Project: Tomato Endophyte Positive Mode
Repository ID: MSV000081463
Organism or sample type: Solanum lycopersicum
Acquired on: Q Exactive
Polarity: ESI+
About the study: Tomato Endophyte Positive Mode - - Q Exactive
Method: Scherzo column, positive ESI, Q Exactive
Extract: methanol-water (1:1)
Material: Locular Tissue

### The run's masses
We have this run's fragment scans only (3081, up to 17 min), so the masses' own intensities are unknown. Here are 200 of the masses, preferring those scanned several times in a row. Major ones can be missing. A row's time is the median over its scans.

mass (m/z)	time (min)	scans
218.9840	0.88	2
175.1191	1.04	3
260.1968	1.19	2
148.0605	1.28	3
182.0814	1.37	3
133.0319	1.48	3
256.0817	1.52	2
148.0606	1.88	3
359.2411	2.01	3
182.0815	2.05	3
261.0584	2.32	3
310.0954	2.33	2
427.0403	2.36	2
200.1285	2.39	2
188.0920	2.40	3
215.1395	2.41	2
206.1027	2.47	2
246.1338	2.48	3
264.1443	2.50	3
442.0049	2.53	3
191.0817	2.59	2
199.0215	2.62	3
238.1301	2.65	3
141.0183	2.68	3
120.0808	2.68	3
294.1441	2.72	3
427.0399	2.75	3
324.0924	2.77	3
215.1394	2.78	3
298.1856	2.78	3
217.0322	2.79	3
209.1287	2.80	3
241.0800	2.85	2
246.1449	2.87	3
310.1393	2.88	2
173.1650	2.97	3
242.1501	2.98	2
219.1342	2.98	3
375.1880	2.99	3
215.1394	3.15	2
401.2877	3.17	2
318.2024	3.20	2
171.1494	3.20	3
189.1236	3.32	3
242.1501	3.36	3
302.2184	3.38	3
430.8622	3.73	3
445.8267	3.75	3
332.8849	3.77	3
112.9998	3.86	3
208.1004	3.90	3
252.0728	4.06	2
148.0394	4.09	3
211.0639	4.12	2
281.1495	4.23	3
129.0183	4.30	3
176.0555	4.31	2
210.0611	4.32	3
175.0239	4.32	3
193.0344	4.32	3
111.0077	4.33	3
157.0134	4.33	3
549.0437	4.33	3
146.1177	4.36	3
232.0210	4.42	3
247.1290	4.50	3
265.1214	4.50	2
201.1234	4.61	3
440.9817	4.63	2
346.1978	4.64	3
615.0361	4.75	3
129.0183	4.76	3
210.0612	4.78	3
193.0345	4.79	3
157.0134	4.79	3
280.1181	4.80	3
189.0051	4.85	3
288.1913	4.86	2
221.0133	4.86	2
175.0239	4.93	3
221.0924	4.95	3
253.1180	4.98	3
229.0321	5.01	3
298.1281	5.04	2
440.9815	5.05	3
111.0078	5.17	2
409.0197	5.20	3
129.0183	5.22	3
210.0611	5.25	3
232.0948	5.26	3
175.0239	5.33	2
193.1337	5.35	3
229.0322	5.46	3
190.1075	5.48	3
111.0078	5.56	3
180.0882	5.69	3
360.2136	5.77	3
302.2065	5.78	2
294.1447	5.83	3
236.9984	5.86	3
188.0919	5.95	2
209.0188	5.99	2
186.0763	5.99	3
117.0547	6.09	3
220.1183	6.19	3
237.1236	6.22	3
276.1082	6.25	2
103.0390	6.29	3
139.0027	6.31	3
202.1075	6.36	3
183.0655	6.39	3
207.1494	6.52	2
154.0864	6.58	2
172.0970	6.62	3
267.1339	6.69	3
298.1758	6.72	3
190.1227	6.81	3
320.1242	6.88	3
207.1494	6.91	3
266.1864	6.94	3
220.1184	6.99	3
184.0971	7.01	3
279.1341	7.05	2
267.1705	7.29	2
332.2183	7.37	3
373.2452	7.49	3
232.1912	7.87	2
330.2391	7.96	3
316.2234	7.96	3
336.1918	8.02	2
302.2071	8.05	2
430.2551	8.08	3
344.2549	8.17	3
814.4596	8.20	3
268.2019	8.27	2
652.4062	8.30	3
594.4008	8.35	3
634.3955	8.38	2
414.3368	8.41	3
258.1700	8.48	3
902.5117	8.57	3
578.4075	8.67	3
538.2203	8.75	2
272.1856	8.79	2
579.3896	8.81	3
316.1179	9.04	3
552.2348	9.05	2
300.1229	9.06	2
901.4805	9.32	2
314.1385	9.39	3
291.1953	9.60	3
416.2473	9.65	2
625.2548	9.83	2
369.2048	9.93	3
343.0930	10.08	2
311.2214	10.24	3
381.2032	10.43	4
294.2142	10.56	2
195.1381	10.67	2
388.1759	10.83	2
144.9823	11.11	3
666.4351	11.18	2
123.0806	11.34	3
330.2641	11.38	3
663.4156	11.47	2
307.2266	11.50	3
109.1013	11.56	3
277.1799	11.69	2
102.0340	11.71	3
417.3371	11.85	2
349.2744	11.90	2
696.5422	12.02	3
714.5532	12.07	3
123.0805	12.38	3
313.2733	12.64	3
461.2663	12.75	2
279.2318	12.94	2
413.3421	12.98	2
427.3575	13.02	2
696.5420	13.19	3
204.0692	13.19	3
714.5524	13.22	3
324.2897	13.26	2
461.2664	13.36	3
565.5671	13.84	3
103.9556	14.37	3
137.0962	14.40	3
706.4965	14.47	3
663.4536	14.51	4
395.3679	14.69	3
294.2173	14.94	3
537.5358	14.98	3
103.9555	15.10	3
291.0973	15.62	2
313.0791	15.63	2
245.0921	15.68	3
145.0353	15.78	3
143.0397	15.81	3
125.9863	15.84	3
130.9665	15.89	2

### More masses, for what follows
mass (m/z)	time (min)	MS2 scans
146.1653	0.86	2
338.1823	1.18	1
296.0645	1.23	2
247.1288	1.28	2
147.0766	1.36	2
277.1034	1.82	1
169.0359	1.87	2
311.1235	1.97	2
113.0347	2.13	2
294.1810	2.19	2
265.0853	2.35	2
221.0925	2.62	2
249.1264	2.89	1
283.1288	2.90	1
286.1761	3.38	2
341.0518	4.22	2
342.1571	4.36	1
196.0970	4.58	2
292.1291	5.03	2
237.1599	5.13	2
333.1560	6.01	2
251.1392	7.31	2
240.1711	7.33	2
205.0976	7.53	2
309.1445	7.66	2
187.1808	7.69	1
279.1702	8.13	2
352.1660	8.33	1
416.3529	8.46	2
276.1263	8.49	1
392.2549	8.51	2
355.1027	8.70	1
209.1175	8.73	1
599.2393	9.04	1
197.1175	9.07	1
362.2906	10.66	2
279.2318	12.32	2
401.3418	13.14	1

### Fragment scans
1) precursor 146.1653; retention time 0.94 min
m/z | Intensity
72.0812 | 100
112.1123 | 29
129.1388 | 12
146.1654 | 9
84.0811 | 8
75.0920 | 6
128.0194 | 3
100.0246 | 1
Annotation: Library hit: spermidine; C7H19N3; [M+H]+; NCCCCNCCCN. Class: Organic nitrogen compounds > Organonitrogen compounds.
Peaks:
72.0812 = C4H10N+ from *CCCCN
75.0920 = C3H11N2+ (C4H9N lost)
129.1388 = C7H17N2+ (NH3 lost)
146.1654 = C7H20N3+ precursor

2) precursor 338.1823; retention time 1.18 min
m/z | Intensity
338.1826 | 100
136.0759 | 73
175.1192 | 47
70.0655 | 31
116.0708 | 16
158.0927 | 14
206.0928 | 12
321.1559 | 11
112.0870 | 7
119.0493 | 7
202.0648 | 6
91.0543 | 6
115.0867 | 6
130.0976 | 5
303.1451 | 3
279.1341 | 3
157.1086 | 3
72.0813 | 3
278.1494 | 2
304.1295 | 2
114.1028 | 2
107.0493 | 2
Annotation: [M+H]+ of C15H23N5O4; probably Kyotorphin, N=C(N)NCCCC(NC(=O)C(N)Cc1ccc(O)cc1)C(=O)O or a near isomer. (p = 0.81). Class: Carboxylic acids and derivatives.
Peaks:
70.0655 = C4H8N+
91.0543 = C7H7+
112.0870 = C5H10N3+
115.0867 = C5H11N2O+
116.0708 = C5H10NO2+
119.0493 = C8H7O+
130.0976 = C5H12N3O+
136.0759 = C8H10NO+
157.1086 = C6H13N4O+
158.0927 = C6H12N3O2+
175.1192 = C6H15N4O2+
206.0928 = C10H12N3O2+
279.1341 = C14H19N2O4+ (CH5N3 lost)
303.1451 = C15H19N4O3+ (H2O + NH3 lost)
321.1559 = C15H21N4O4+ (NH3 lost)
338.1826 = C15H24N5O4+ precursor

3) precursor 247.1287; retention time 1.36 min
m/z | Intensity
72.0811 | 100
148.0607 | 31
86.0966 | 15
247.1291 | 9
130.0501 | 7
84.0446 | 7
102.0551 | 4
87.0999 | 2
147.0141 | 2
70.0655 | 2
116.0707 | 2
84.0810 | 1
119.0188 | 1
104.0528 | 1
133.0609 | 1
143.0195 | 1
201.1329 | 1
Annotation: Putatively Val-Glu (C10H18N2O5, [M+H]+): CC(C)C(N)C(=O)NC(CCC(=O)O)C(=O)O.
Peaks:
72.0811 = C4H10N+ valine immonium
84.0446 = C4H6NO+
102.0551 = C4H8NO2+
130.0501 = C5H8NO3+
148.0607 = C5H10NO4+ from *NC(CCC(=O)O)C(=O)O
247.1291 = C10H19N2O5+ precursor

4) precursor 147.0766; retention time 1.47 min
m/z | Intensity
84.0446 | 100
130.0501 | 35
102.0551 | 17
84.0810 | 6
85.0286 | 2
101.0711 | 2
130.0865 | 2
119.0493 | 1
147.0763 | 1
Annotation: [M+H]+, C5H10N2O3, N=C(O)CCC(N)C(=O)O, Glutamine [level 2].
Peaks:
84.0446 = C4H6NO+ (CH5NO2 lost)
85.0286 = C4H5O2+ (CH6N2O lost)
101.0711 = C4H9N2O+ (CH2O2 lost)
102.0551 = C4H8NO2+ (CH3NO lost)
130.0501 = C5H8NO3+ (NH3 lost)
147.0763 = C5H11N2O3+ precursor

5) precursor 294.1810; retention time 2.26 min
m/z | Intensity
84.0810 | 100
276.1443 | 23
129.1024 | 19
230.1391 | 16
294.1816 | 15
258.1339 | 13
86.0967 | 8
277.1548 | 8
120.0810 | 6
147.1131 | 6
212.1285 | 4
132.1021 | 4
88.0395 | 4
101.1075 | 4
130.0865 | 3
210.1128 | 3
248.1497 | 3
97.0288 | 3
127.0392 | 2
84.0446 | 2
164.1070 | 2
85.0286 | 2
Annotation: [M+H]+ of C15H23N3O3; a weak lead is Lysylphenylalanine, NCCCCC(N)C(=O)NC(Cc1ccccc1)C(=O)O or something close to it. (p = 0.69). Class: Carboxylic acids and derivatives.
Peaks:
84.0810 = C5H10N+
86.0967 = C5H12N+
120.0810 = C8H10N+
129.1024 = C6H13N2O+
132.1021 = C6H14NO2+
147.1131 = C6H15N2O2+
212.1285 = C11H18NO3+ (C4H6N2 lost)
277.1548 = C15H21N2O3+ (NH3 lost)
294.1816 = C15H24N3O3+ precursor

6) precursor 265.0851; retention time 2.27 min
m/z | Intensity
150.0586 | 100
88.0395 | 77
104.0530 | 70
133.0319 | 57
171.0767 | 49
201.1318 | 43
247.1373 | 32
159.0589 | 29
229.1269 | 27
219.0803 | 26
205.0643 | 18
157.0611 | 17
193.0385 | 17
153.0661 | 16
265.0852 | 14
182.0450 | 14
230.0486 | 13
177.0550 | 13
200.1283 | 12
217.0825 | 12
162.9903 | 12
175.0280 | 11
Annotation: [M+H]+ of C9H16N2O5S; a weak lead is Asp-Met, CSCCC(NC(=O)C(N)CC(=O)O)C(=O)O or something close to it. (p = 0.62). Class: Carboxylic acids and derivatives.
Peaks:
88.0395 = C3H6NO2+
104.0530 = C4H10NS+
133.0319 = C5H9O2S+
150.0586 = C5H12NO2S+
153.0661 = C7H9N2O2+
157.0611 = C6H9N2O3+
159.0589 = C6H11N2OS+
171.0767 = C7H11N2O3+ (C2H6O2S lost)
182.0450 = C8H8NO4+
205.0643 = C7H13N2O3S+ (C2H4O2 lost)
217.0825 = C8H13N2O5+ (CH4S lost)
219.0803 = C8H15N2O3S+ (CH2O2 lost)
230.0486 = C9H12NO4S+ (H2O + NH3 lost)
265.0852 = C9H17N2O5S+ precursor

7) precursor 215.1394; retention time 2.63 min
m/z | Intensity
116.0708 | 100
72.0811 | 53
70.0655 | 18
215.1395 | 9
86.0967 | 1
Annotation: [M+H]+ of C10H18N2O3; probably Valylproline, CC(C)C(N)C(=O)N1CCCC1C(=O)O or a near isomer. (p = 0.77). Class: Carboxylic acids and derivatives.
Peaks:
70.0655 = C4H8N+
72.0811 = C4H10N+
116.0708 = C5H10NO2+ (C5H9NO lost)
215.1395 = C10H19N2O3+ precursor

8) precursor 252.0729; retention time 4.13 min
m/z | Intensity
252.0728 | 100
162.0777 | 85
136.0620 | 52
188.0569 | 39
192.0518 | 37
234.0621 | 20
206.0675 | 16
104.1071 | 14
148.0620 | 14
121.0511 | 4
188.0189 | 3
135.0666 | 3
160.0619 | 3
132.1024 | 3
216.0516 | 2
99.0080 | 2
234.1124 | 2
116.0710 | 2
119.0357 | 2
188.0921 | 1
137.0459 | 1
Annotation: [M+H]+ of C9H9N5O4; best candidate, uncertain: 2-(9H-purin-6-ylamino)butanedioic acid, O=C(O)CC(Nc1ncnc2[nH]cnc12)C(=O)O. (p = 0.60). Class: Carboxylic acids and derivatives.
Peaks:
121.0511 = C5H5N4+
136.0620 = C5H6N5+
148.0620 = C6H6N5+
162.0777 = C7H8N5+ (C2H2O4 lost)
188.0569 = C8H6N5O+ (CH2O2 + H2O lost)
192.0518 = C7H6N5O2+ (C2H4O2 lost)
206.0675 = C8H8N5O2+ (CH2O2 lost)
234.0621 = C9H8N5O3+ (H2O lost)
252.0728 = C9H10N5O4+ precursor
Ranked candidates for C9H9N5O4 [M+H]+:
60% 2-(9H-purin-6-ylamino)butanedioic acid, O=C(O)CC(Nc1ncnc2[nH]cnc12)C(=O)O
40% not listed

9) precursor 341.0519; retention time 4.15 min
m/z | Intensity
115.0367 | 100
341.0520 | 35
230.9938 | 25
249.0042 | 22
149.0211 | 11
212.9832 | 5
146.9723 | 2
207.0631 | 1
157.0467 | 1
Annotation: [M+Na]+ of C9H18O10S; probably O=S(=O)(O)CC1OC(OCC(O)CO)C(O)C(O)C1O or a near isomer. (p = 0.71).
Peaks:
115.0367 = C3H8NaO3+
249.0042 = C6H10NaO7S+ (C3H8O3 lost)
341.0520 = C9H18NaO10S+ precursor

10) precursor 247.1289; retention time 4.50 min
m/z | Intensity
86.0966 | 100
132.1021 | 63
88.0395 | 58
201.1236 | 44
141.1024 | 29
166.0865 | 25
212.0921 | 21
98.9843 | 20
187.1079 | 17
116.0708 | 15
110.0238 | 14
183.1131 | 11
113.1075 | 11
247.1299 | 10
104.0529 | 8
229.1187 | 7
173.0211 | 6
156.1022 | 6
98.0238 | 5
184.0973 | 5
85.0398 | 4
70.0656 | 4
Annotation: [M+H]+ of C10H18N2O5. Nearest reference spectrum aspartylleucine, CC(C)CC(NC(=O)C(N)CC(=O)O)C(=O)O; the fit is partial, so an isomer is as likely.
Peaks:
70.0656 = C4H8N+
85.0398 = C3H5N2O+
86.0966 = C5H12N+
88.0395 = C3H6NO2+
98.0238 = C4H4NO2+
110.0238 = C5H4NO2+
113.1075 = C6H13N2+
116.0708 = C5H10NO2+
132.1021 = C6H14NO2+
141.1024 = C7H13N2O+
156.1022 = C8H14NO2+ (C2H5NO3 lost)
166.0865 = C9H12NO2+
183.1131 = C9H15N2O2+ (CH2O2 + H2O lost)
184.0973 = C9H14NO3+ (CH5NO2 lost)
187.1079 = C8H15N2O3+ (C2H4O2 lost)
201.1236 = C9H17N2O3+ (CH2O2 lost)
212.0921 = C10H14NO4+ (H2O + NH3 lost)
229.1187 = C10H17N2O4+ (H2O lost)
247.1299 = C10H19N2O5+ precursor

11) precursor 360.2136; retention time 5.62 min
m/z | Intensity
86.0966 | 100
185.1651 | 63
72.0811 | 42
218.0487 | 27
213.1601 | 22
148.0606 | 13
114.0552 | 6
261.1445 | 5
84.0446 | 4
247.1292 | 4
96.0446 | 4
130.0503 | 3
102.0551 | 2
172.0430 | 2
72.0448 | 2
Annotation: [M+H]+ of C16H29N3O6; a weak lead is Ile-Val-Glu, CCC(C)C(N)C(=O)NC(C(=O)NC(CCC(=O)O)C(=O)O)C(C)C or something close to it. (p = 0.52). Class: Polypeptides.
Peaks:
72.0811 = C4H10N+
86.0966 = C5H12N+
114.0552 = C5H8NO2+
148.0606 = C5H10NO4+
185.1651 = C10H21N2O+
213.1601 = C11H21N2O2+
261.1445 = C11H21N2O5+ (C5H9NO lost)
Ranked candidates for C16H29N3O6 [M+H]+:
29% Ile-Val-Glu, CCC(C)C(N)C(=O)NC(C(=O)NC(CCC(=O)O)C(=O)O)C(C)C
6% Leu-Val-Glu, CC(C)CC(N)C(=O)NC(C(=O)NC(CCC(=O)O)C(=O)O)C(C)C
4% Val-Ile-Glu, CCC(C)C(NC(=O)C(N)C(C)C)C(=O)NC(CCC(=O)O)C(=O)O
61% not listed

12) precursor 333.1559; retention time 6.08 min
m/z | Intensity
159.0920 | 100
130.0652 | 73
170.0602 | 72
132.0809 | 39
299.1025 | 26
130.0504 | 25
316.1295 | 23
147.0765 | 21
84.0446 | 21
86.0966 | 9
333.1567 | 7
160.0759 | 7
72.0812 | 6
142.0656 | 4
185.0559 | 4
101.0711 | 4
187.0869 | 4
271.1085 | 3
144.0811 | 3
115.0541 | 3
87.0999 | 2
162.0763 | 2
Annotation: [M+H]+ of C16H20N4O4; a weak lead is tryptophylglutamine, NC(=O)CCC(NC(=O)C(N)Cc1c[nH]c2ccccc12)C(=O)O or something close to it. (p = 0.54). Class: Carboxylic acids and derivatives.
Peaks:
72.0812 = C4H10N+
84.0446 = C4H6NO+
86.0966 = C5H12N+
101.0711 = C4H9N2O+
130.0504 = C5H8NO3+
130.0652 = C9H8N+
132.0809 = C9H10N+
142.0656 = C10H8N+
147.0765 = C5H11N2O3+
159.0920 = C10H11N2+
160.0759 = C10H10NO+
170.0602 = C11H8NO+
185.0559 = C7H9N2O4+
316.1295 = C16H18N3O4+ (NH3 lost)
333.1567 = C16H21N4O4+ precursor

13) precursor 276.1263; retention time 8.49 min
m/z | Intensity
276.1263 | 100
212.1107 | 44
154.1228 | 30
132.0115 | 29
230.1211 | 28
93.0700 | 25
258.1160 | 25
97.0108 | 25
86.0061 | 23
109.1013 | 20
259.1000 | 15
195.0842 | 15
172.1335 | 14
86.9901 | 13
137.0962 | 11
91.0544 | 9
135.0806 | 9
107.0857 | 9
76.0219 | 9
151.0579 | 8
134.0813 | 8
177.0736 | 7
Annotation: [M+H]+ of C12H21NO4S; best candidate, uncertain: 2-(7-carboxyheptyl)-1,3-thiazolidine-4-carboxylic acid, O=C(O)CCCCCCCC1NC(C(=O)O)CS1. (p = 0.68). Class: Carboxylic acids and derivatives.
Peaks:
76.0219 = C2H6NS+
86.0061 = C3H4NS+
86.9901 = C3H3OS+
91.0544 = C7H7+
93.0700 = C7H9+
97.0108 = C5H5S+
107.0857 = C8H11+
109.1013 = C8H13+
132.0115 = C4H6NO2S+
134.0813 = C5H12NO3+
135.0806 = C9H11O+
137.0962 = C9H13O+
151.0579 = C9H11S+
154.1228 = C9H16NO+
172.1335 = C9H18NO2+
177.0736 = C11H13S+
195.0842 = C11H15OS+
212.1107 = C11H18NOS+ (CH2O2 + H2O lost)
230.1211 = C11H20NO2S+ (CH2O2 lost)
258.1160 = C12H20NO3S+ (H2O lost)
259.1000 = C12H19O4S+ (NH3 lost)
276.1263 = C12H22NO4S+ precursor
Ranked candidates for C12H21NO4S [M+H]+:
68% 2-(7-carboxyheptyl)-1,3-thiazolidine-4-carboxylic acid, O=C(O)CCCCCCCC1NC(C(=O)O)CS1
32% not listed

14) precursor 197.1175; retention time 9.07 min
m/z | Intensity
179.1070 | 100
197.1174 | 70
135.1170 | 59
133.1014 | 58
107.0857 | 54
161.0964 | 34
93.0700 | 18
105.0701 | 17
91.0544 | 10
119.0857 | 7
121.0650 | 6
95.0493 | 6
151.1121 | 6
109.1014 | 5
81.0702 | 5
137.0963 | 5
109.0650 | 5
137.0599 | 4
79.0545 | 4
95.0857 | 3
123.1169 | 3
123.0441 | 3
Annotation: [M+H]+ of Loliolide (C11H16O3); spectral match. CC1(C)CC(O)CC2(C)OC(=O)C=C12. Class: Benzofurans.
Peaks:
79.0545 = C6H7+
81.0702 = C6H9+
91.0544 = C7H7+
93.0700 = C7H9+
95.0493 = C6H7O+
95.0857 = C7H11+
105.0701 = C8H9+ (C3H8O3 lost)
107.0857 = C8H11+ (C3H6O3 lost)
109.0650 = C7H9O+ (C4H8O2 lost)
109.1014 = C8H13+ (C3H4O3 lost)
119.0857 = C9H11+ (C2H6O3 lost)
121.0650 = C8H9O+ (C3H8O2 lost)
123.0441 = C7H7O2+ (C4H10O lost)
123.1169 = C9H15+ (C2H2O3 lost)
133.1014 = C10H13+ (CH2O2 + H2O lost)
135.1170 = C10H15+ (CH2O3 lost)
137.0599 = C8H9O2+ (C3H8O lost)
137.0963 = C9H13O+ (C2H4O2 lost)
151.1121 = C10H15O+ (CH2O2 lost)
161.0964 = C11H13O+ (2 H2O lost)
179.1070 = C11H15O2+ (H2O lost)
197.1174 = C11H17O3+ precursor

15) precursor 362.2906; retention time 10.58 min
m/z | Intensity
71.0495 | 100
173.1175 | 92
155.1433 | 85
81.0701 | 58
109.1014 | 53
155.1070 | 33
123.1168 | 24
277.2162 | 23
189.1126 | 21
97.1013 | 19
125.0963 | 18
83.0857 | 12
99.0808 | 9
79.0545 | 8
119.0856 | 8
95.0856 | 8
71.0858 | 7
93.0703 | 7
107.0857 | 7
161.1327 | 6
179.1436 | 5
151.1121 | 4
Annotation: Tentatively the lipid FA 19:1;O3 (C19H36O5, [M+NH4]+). (p = 0.65).
Peaks:
71.0495 = C4H7O+
71.0858 = C5H11+
79.0545 = C6H7+
81.0701 = C6H9+
83.0857 = C6H11+
93.0703 = C7H9+
95.0856 = C7H11+
97.1013 = C7H13+
99.0808 = C6H11O+
107.0857 = C8H11+
109.1014 = C8H13+
119.0856 = C9H11+
123.1168 = C9H15+
125.0963 = C8H13O+
151.1121 = C10H15O+
155.1070 = C9H15O2+
155.1433 = C10H19O+
161.1327 = C12H17+
173.1175 = C9H17O3+
179.1436 = C12H19O+
189.1126 = C9H17O4+
277.2162 = C18H29O2+

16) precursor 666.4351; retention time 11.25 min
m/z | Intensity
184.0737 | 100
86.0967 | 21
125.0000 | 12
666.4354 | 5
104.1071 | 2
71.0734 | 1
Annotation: Tentatively the lipid PC 25:1;O2 (C33H64NO10P, [M+H]+). (p = 0.70).
Peaks:
86.0967 = C5H12N+
125.0000 = C2H6O4P+
184.0737 = C5H15NO4P+
666.4354 = C33H65NO10P+ precursor

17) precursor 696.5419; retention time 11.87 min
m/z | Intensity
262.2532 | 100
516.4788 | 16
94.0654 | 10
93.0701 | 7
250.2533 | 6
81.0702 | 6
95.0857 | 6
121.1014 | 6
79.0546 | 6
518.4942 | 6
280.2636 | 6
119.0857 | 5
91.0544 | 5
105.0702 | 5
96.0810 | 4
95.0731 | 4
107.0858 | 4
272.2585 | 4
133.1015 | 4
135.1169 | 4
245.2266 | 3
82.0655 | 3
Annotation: Tentatively the lipid HexCer 34:3;O2 (C40H73NO8, [M+H]+). (p = 0.56).
Peaks:
79.0546 = C6H7+
81.0702 = C6H9+
91.0544 = C7H7+
93.0701 = C7H9+
94.0654 = C6H8N+
95.0857 = C7H11+
96.0810 = C6H10N+
105.0702 = C8H9+
107.0858 = C8H11+
119.0857 = C9H11+
121.1014 = C9H13+
250.2533 = C17H32N+
262.2532 = C18H32N+
280.2636 = C18H34NO+
516.4788 = C34H62NO2+
518.4942 = C34H64NO2+

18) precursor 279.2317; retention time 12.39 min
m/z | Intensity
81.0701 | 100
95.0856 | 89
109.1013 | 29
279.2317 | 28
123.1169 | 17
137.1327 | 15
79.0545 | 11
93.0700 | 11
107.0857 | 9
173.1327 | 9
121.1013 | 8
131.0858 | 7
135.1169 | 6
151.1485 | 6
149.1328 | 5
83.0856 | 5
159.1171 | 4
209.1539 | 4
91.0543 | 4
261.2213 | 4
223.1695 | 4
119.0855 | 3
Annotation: C18H30O2, seen as [M+H]+: FA 18:3. (fatty acid).
Peaks:
79.0545 = C6H7+
81.0701 = C6H9+
83.0856 = C6H11+
91.0543 = C7H7+
93.0700 = C7H9+
95.0856 = C7H11+
107.0857 = C8H11+
109.1013 = C8H13+
119.0855 = C9H11+
121.1013 = C9H13+
123.1169 = C9H15+
131.0858 = C10H11+
135.1169 = C10H15+
137.1327 = C10H17+
149.1328 = C11H17+
151.1485 = C11H19+
209.1539 = C13H21O2+ (C5H10 lost)
223.1695 = C14H23O2+ (C4H8 lost)
261.2213 = C18H29O+ (H2O lost)
279.2317 = C18H31O2+ precursor

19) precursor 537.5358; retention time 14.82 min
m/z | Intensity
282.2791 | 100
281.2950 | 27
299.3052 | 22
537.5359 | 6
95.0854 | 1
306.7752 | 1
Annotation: [M+H]+ of C34H68N2O2; probably N-[2-(hexadecanoylamino)ethyl]hexadecanamide, CCCCCCCCCCCCCCCC(=O)NCCNC(=O)CCCCCCCCCCCCCCC or a near isomer. (p = 0.73). Class: Fatty Acyls.
Peaks:
281.2950 = C18H37N2+
282.2791 = C18H36NO+
299.3052 = C18H39N2O+
537.5359 = C34H69N2O2+ precursor

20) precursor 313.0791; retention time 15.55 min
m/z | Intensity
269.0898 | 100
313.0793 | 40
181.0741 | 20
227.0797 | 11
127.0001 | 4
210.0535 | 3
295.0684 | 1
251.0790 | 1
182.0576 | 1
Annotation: [M+Na]+ of C14H14N2O5; probably Malonyltryptophan, O=C(O)CC(=O)NC(Cc1c[nH]c2ccccc12)C(=O)O or a near isomer. (p = 0.79). Class: Carboxylic acids and derivatives.
Peaks:
181.0741 = C10H10N2Na+
227.0797 = C11H12N2NaO2+ (C3H2O3 lost)
269.0898 = C13H14N2NaO3+ (CO2 lost)
313.0793 = C14H14N2NaO5+ precursor
Ranked candidates for C14H14N2O5 [M+Na]+:
47% Malonyltryptophan, O=C(O)CC(=O)NC(Cc1c[nH]c2ccccc12)C(=O)O
53% not listed

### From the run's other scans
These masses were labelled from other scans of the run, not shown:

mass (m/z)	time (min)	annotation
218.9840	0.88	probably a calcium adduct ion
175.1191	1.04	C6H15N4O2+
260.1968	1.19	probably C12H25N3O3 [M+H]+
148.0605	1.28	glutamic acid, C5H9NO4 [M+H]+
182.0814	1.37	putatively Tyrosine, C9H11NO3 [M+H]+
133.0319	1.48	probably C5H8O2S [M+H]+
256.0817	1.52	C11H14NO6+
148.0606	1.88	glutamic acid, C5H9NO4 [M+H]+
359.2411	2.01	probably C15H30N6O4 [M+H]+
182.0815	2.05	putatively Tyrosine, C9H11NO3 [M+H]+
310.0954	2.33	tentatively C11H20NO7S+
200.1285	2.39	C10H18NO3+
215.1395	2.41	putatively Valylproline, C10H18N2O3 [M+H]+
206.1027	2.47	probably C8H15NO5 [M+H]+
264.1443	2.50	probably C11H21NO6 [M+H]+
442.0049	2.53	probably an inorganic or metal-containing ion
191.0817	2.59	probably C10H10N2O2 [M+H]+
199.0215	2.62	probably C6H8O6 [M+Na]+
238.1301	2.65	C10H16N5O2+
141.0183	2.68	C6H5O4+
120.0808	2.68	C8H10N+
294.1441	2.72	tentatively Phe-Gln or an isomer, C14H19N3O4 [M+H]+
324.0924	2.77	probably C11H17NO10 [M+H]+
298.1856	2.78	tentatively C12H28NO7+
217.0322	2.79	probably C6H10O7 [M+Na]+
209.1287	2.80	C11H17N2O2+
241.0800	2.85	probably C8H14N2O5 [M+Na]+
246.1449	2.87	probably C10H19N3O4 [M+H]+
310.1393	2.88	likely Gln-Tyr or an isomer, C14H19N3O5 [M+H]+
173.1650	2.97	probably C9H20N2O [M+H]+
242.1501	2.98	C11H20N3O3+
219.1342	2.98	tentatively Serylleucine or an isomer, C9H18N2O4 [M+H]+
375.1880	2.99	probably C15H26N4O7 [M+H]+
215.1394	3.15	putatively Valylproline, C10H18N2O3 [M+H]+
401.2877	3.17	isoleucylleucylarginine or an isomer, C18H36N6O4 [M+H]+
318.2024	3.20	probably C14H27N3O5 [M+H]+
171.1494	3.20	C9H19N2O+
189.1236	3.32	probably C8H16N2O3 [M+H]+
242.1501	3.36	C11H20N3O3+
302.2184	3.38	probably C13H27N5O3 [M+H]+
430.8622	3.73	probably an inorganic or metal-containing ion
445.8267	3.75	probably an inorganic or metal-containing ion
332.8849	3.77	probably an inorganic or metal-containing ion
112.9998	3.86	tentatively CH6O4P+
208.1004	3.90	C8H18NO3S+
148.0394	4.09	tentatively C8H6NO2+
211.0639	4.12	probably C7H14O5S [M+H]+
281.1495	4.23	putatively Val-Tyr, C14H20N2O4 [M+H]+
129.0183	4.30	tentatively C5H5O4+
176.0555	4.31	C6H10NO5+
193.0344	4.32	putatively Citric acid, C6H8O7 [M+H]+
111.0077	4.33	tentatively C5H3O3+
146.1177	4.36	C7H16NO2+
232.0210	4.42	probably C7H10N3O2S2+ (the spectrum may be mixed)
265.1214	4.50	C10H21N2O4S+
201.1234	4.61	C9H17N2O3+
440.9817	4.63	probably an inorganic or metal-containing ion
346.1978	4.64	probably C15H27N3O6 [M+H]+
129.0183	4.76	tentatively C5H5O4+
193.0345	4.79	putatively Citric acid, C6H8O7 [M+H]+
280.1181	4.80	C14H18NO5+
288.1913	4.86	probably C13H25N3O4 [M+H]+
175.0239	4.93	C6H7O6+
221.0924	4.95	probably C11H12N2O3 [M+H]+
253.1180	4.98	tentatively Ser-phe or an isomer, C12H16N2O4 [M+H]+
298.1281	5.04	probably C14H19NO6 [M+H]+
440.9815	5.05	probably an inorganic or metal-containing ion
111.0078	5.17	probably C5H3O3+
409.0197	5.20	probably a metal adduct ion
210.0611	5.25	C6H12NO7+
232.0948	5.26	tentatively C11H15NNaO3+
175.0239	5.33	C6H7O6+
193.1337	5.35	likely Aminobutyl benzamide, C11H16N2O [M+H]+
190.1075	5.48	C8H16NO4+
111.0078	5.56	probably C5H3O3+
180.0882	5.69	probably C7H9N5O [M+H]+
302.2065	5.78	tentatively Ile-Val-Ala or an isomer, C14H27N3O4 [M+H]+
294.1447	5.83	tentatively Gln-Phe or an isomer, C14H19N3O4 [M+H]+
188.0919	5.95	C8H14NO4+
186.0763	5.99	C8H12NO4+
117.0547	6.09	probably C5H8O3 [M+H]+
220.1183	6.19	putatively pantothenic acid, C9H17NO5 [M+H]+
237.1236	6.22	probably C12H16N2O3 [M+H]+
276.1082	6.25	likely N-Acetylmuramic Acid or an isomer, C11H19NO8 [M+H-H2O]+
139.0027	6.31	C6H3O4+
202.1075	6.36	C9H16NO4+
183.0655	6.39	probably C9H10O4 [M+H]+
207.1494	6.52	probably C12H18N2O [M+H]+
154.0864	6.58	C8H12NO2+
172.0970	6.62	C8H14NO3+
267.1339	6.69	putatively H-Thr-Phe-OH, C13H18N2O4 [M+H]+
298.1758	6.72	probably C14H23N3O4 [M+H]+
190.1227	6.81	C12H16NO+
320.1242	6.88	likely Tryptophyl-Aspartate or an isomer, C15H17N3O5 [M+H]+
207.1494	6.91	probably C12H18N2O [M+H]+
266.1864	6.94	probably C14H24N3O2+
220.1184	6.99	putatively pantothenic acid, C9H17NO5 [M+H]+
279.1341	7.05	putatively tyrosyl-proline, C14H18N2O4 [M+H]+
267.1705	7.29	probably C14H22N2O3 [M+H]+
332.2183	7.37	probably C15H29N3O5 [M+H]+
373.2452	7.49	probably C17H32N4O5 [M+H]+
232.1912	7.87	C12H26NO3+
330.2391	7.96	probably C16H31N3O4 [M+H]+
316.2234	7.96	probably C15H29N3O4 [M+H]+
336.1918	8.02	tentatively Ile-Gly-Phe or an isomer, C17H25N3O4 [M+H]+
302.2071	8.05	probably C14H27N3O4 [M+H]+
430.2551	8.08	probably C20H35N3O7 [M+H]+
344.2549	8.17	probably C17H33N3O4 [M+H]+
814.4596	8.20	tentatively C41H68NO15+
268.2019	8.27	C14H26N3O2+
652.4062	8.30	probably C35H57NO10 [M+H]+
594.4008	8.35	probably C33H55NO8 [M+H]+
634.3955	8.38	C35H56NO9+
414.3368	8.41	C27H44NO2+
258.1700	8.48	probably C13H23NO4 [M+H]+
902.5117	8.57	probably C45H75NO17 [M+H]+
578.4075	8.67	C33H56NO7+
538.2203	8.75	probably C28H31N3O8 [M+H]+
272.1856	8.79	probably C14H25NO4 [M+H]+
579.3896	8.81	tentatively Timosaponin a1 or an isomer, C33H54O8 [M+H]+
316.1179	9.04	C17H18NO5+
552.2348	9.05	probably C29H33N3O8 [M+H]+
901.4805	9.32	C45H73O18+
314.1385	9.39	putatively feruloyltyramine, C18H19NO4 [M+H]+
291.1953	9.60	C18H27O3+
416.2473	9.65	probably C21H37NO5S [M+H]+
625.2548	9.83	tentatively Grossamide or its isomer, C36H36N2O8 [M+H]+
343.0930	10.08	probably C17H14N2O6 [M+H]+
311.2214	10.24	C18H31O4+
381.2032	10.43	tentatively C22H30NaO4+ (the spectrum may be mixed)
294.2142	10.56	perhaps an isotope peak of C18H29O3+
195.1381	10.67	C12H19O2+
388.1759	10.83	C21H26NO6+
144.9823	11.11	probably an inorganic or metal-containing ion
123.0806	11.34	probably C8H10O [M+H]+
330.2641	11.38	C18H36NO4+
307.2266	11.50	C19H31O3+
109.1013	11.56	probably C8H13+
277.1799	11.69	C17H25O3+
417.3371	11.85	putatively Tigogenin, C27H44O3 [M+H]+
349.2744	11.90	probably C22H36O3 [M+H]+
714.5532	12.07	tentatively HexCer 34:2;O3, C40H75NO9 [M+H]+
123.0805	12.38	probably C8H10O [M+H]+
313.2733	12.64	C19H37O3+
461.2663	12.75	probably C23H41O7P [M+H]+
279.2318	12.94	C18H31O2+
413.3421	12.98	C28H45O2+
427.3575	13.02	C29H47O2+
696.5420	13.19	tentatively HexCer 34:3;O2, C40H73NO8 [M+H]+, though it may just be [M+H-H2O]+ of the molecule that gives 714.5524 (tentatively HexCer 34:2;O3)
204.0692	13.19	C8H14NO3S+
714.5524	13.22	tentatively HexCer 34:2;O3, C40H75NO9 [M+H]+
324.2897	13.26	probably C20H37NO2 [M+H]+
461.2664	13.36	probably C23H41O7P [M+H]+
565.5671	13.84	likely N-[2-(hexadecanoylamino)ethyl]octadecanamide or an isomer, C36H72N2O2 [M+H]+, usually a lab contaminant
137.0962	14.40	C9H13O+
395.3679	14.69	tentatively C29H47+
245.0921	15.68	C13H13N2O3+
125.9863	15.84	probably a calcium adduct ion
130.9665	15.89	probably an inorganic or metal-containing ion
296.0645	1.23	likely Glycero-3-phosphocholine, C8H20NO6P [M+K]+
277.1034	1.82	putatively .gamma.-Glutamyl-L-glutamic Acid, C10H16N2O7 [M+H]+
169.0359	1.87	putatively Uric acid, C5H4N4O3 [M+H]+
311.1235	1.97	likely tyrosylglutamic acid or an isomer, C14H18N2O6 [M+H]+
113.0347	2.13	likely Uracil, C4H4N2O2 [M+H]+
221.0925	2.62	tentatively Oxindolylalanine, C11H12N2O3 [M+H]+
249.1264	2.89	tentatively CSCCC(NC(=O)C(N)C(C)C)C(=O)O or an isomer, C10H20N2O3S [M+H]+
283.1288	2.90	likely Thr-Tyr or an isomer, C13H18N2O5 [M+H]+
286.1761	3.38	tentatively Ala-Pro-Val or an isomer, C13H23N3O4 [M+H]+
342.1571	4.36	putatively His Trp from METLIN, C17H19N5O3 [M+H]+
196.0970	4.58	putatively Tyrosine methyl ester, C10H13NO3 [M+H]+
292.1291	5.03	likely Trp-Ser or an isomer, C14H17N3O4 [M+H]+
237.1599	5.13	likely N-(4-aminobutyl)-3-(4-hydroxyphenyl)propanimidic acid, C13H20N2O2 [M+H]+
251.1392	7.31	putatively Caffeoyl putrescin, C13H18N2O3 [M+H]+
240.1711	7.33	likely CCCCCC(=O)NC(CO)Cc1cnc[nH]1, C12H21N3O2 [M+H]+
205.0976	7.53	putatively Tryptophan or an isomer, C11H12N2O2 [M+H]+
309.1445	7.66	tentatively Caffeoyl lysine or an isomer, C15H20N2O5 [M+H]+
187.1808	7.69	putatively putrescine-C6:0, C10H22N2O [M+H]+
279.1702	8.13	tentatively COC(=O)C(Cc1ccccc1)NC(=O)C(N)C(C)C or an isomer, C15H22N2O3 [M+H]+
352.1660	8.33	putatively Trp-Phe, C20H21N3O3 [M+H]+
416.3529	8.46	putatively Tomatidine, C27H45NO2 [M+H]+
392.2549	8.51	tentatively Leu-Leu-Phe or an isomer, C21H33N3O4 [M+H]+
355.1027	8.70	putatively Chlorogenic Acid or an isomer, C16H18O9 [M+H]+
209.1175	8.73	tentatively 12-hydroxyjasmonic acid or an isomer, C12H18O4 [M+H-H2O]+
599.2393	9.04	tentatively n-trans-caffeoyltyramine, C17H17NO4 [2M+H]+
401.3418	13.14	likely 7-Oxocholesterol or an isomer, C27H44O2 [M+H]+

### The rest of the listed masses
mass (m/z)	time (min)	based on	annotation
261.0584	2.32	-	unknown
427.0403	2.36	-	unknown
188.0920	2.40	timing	probably [M+H-H2O]+ of the molecule that gives 206.1027 (C8H15NO5)
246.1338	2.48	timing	probably [M+H-H2O]+ of the molecule that gives 264.1443 (C11H21NO6)
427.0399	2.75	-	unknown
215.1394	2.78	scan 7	likely Valylproline or an isomer, C10H18N2O3 [M+H]+
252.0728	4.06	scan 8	tentatively 2-(9H-purin-6-ylamino)butanedioic acid, C9H9N5O4 [M+H]+
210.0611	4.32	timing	probably [M+NH4]+ of the molecule that gives 193.0344 (putatively Citric acid)
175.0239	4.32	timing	probably [M+H-H2O]+ of the molecule that gives 193.0344 (putatively Citric acid)
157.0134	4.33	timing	probably [M+H-2H2O]+ of the molecule that gives 193.0344 (putatively Citric acid)
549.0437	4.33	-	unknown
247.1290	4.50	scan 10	tentatively aspartylleucine or an isomer, C10H18N2O5 [M+H]+
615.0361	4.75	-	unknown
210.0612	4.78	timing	probably [M+NH4]+ of the molecule that gives 193.0345 (putatively Citric acid)
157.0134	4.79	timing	probably [M+H-2H2O]+ of the molecule that gives 193.0345 (putatively Citric acid)
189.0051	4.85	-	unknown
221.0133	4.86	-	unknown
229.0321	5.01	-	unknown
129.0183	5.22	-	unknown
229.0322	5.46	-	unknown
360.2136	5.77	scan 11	tentatively Ile-Val-Glu or an isomer, C16H29N3O6 [M+H]+
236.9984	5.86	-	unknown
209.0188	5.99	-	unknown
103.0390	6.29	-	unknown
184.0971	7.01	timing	probably [M+H-2H2O]+ of the molecule that gives 220.1184 (putatively pantothenic acid)
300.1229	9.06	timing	probably [M+H]+ of the molecule that gives 599.2393 (tentatively n-trans-caffeoyltyramine)
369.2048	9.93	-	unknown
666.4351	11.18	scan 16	tentatively PC 25:1;O2, C33H64NO10P [M+H]+
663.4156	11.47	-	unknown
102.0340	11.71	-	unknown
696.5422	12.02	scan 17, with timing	tentatively HexCer 34:3;O2, C40H73NO8 [M+H]+, though it may just be [M+H-H2O]+ of the molecule that gives 714.5532 (tentatively HexCer 34:2;O3)
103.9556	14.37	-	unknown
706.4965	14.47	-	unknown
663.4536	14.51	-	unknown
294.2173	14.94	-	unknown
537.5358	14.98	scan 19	likely N-[2-(hexadecanoylamino)ethyl]hexadecanamide or an isomer, C34H68N2O2 [M+H]+, usually a lab contaminant
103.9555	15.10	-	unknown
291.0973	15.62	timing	probably [M+H]+ of the molecule that gives 313.0791 (likely Malonyltryptophan or an isomer)
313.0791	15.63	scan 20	likely Malonyltryptophan or an isomer, C14H14N2O5 [M+Na]+
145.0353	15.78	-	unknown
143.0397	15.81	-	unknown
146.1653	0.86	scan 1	putatively spermidine, C7H19N3 [M+H]+
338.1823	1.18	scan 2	likely Kyotorphin or an isomer, C15H23N5O4 [M+H]+
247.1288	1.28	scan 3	putatively Val-Glu, C10H18N2O5 [M+H]+
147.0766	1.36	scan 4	putatively Glutamine, C5H10N2O3 [M+H]+
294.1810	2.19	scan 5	tentatively Lysylphenylalanine or an isomer, C15H23N3O3 [M+H]+
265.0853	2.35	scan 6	tentatively Asp-Met or an isomer, C9H16N2O5S [M+H]+
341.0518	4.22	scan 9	likely O=S(=O)(O)CC1OC(OCC(O)CO)C(O)C(O)C1O or an isomer, C9H18O10S [M+Na]+
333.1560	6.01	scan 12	tentatively tryptophylglutamine or an isomer, C16H20N4O4 [M+H]+
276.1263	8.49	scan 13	tentatively 2-(7-carboxyheptyl)-1,3-thiazolidine-4-carboxylic acid, C12H21NO4S [M+H]+
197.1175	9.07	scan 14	putatively Loliolide, C11H16O3 [M+H]+
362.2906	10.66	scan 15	tentatively FA 19:1;O3, C19H36O5 [M+NH4]+
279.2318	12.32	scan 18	putatively FA 18:3, C18H30O2 [M+H]+

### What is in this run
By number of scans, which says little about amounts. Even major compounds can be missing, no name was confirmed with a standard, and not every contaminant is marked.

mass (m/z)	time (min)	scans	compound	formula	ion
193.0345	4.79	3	putatively Citric acid	C6H8O7	[M+H]+
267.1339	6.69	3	putatively H-Thr-Phe-OH	C13H18N2O4	[M+H]+
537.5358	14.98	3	likely N-[2-(hexadecanoylamino)ethyl]hexadecanamide or an isomer, usually a lab contaminant	C34H68N2O2	[M+H]+
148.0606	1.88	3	glutamic acid	C5H9NO4	[M+H]+
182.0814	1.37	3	putatively Tyrosine	C9H11NO3	[M+H]+
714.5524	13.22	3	tentatively HexCer 34:2;O3	C40H75NO9	[M+H]+
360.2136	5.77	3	tentatively Ile-Val-Glu or an isomer	C16H29N3O6	[M+H]+
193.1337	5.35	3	likely Aminobutyl benzamide	C11H16N2O	[M+H]+
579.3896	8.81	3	tentatively Timosaponin a1 or an isomer	C33H54O8	[M+H]+
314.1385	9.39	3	putatively feruloyltyramine	C18H19NO4	[M+H]+
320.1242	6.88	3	likely Tryptophyl-Aspartate or an isomer	C15H17N3O5	[M+H]+
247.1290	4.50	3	tentatively aspartylleucine or an isomer	C10H18N2O5	[M+H]+
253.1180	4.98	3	tentatively Ser-phe or an isomer	C12H16N2O4	[M+H]+
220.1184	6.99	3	putatively pantothenic acid	C9H17NO5	[M+H]+
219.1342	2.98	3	tentatively Serylleucine or an isomer	C9H18N2O4	[M+H]+
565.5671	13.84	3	likely N-[2-(hexadecanoylamino)ethyl]octadecanamide or an isomer, usually a lab contaminant	C36H72N2O2	[M+H]+
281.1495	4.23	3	putatively Val-Tyr	C14H20N2O4	[M+H]+
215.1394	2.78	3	likely Valylproline or an isomer	C10H18N2O3	[M+H]+
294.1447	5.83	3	tentatively Gln-Phe or an isomer	C14H19N3O4	[M+H]+
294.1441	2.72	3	tentatively Phe-Gln or an isomer	C14H19N3O4	[M+H]+
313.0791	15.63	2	likely Malonyltryptophan or an isomer	C14H14N2O5	[M+Na]+
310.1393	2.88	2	likely Gln-Tyr or an isomer	C14H19N3O5	[M+H]+
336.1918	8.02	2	tentatively Ile-Gly-Phe or an isomer	C17H25N3O4	[M+H]+
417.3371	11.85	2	putatively Tigogenin	C27H44O3	[M+H]+
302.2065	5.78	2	tentatively Ile-Val-Ala or an isomer	C14H27N3O4	[M+H]+
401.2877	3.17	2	isoleucylleucylarginine or an isomer	C18H36N6O4	[M+H]+
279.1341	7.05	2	putatively tyrosyl-proline	C14H18N2O4	[M+H]+
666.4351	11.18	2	tentatively PC 25:1;O2	C33H64NO10P	[M+H]+
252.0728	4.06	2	tentatively 2-(9H-purin-6-ylamino)butanedioic acid	C9H9N5O4	[M+H]+
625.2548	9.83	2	tentatively Grossamide or its isomer	C36H36N2O8	[M+H]+
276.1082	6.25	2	likely N-Acetylmuramic Acid or an isomer	C11H19NO8	[M+H-H2O]+
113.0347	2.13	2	likely Uracil	C4H4N2O2	[M+H]+
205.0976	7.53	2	putatively Tryptophan or an isomer	C11H12N2O2	[M+H]+
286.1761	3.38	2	tentatively Ala-Pro-Val or an isomer	C13H23N3O4	[M+H]+
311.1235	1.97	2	likely tyrosylglutamic acid or an isomer	C14H18N2O6	[M+H]+
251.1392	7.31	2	putatively Caffeoyl putrescin	C13H18N2O3	[M+H]+
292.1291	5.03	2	likely Trp-Ser or an isomer	C14H17N3O4	[M+H]+
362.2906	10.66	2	tentatively FA 19:1;O3	C19H36O5	[M+NH4]+
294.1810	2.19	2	tentatively Lysylphenylalanine or an isomer	C15H23N3O3	[M+H]+
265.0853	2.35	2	tentatively Asp-Met or an isomer	C9H16N2O5S	[M+H]+
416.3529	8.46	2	putatively Tomatidine	C27H45NO2	[M+H]+
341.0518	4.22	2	likely O=S(=O)(O)CC1OC(OCC(O)CO)C(O)C(O)C1O or an isomer	C9H18O10S	[M+Na]+
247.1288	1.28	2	putatively Val-Glu	C10H18N2O5	[M+H]+
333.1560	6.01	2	tentatively tryptophylglutamine or an isomer	C16H20N4O4	[M+H]+
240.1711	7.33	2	likely CCCCCC(=O)NC(CO)Cc1cnc[nH]1	C12H21N3O2	[M+H]+
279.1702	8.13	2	tentatively COC(=O)C(Cc1ccccc1)NC(=O)C(N)C(C)C or an isomer	C15H22N2O3	[M+H]+
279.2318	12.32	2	putatively FA 18:3	C18H30O2	[M+H]+
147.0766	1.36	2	putatively Glutamine	C5H10N2O3	[M+H]+
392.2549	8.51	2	tentatively Leu-Leu-Phe or an isomer	C21H33N3O4	[M+H]+
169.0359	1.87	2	putatively Uric acid	C5H4N4O3	[M+H]+
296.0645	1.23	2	likely Glycero-3-phosphocholine	C8H20NO6P	[M+K]+
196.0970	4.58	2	putatively Tyrosine methyl ester	C10H13NO3	[M+H]+
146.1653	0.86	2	putatively spermidine	C7H19N3	[M+H]+
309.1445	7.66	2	tentatively Caffeoyl lysine or an isomer	C15H20N2O5	[M+H]+
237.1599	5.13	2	likely N-(4-aminobutyl)-3-(4-hydroxyphenyl)propanimidic acid	C13H20N2O2	[M+H]+
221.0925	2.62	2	tentatively Oxindolylalanine	C11H12N2O3	[M+H]+
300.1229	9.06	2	tentatively n-trans-caffeoyltyramine	C17H17NO4	probably [M+H]+
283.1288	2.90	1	likely Thr-Tyr or an isomer	C13H18N2O5	[M+H]+
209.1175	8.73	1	tentatively 12-hydroxyjasmonic acid or an isomer	C12H18O4	[M+H-H2O]+
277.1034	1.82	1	putatively .gamma.-Glutamyl-L-glutamic Acid	C10H16N2O7	[M+H]+
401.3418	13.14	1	likely 7-Oxocholesterol or an isomer	C27H44O2	[M+H]+
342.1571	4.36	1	putatively His Trp from METLIN	C17H19N5O3	[M+H]+
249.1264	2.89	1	tentatively CSCCC(NC(=O)C(N)C(C)C)C(=O)O or an isomer	C10H20N2O3S	[M+H]+
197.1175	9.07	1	putatively Loliolide	C11H16O3	[M+H]+
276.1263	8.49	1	tentatively 2-(7-carboxyheptyl)-1,3-thiazolidine-4-carboxylic acid	C12H21NO4S	[M+H]+
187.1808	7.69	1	putatively putrescine-C6:0	C10H22N2O	[M+H]+
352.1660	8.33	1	putatively Trp-Phe	C20H21N3O3	[M+H]+
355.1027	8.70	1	putatively Chlorogenic Acid or an isomer	C16H18O9	[M+H]+
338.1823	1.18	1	likely Kyotorphin or an isomer	C15H23N5O4	[M+H]+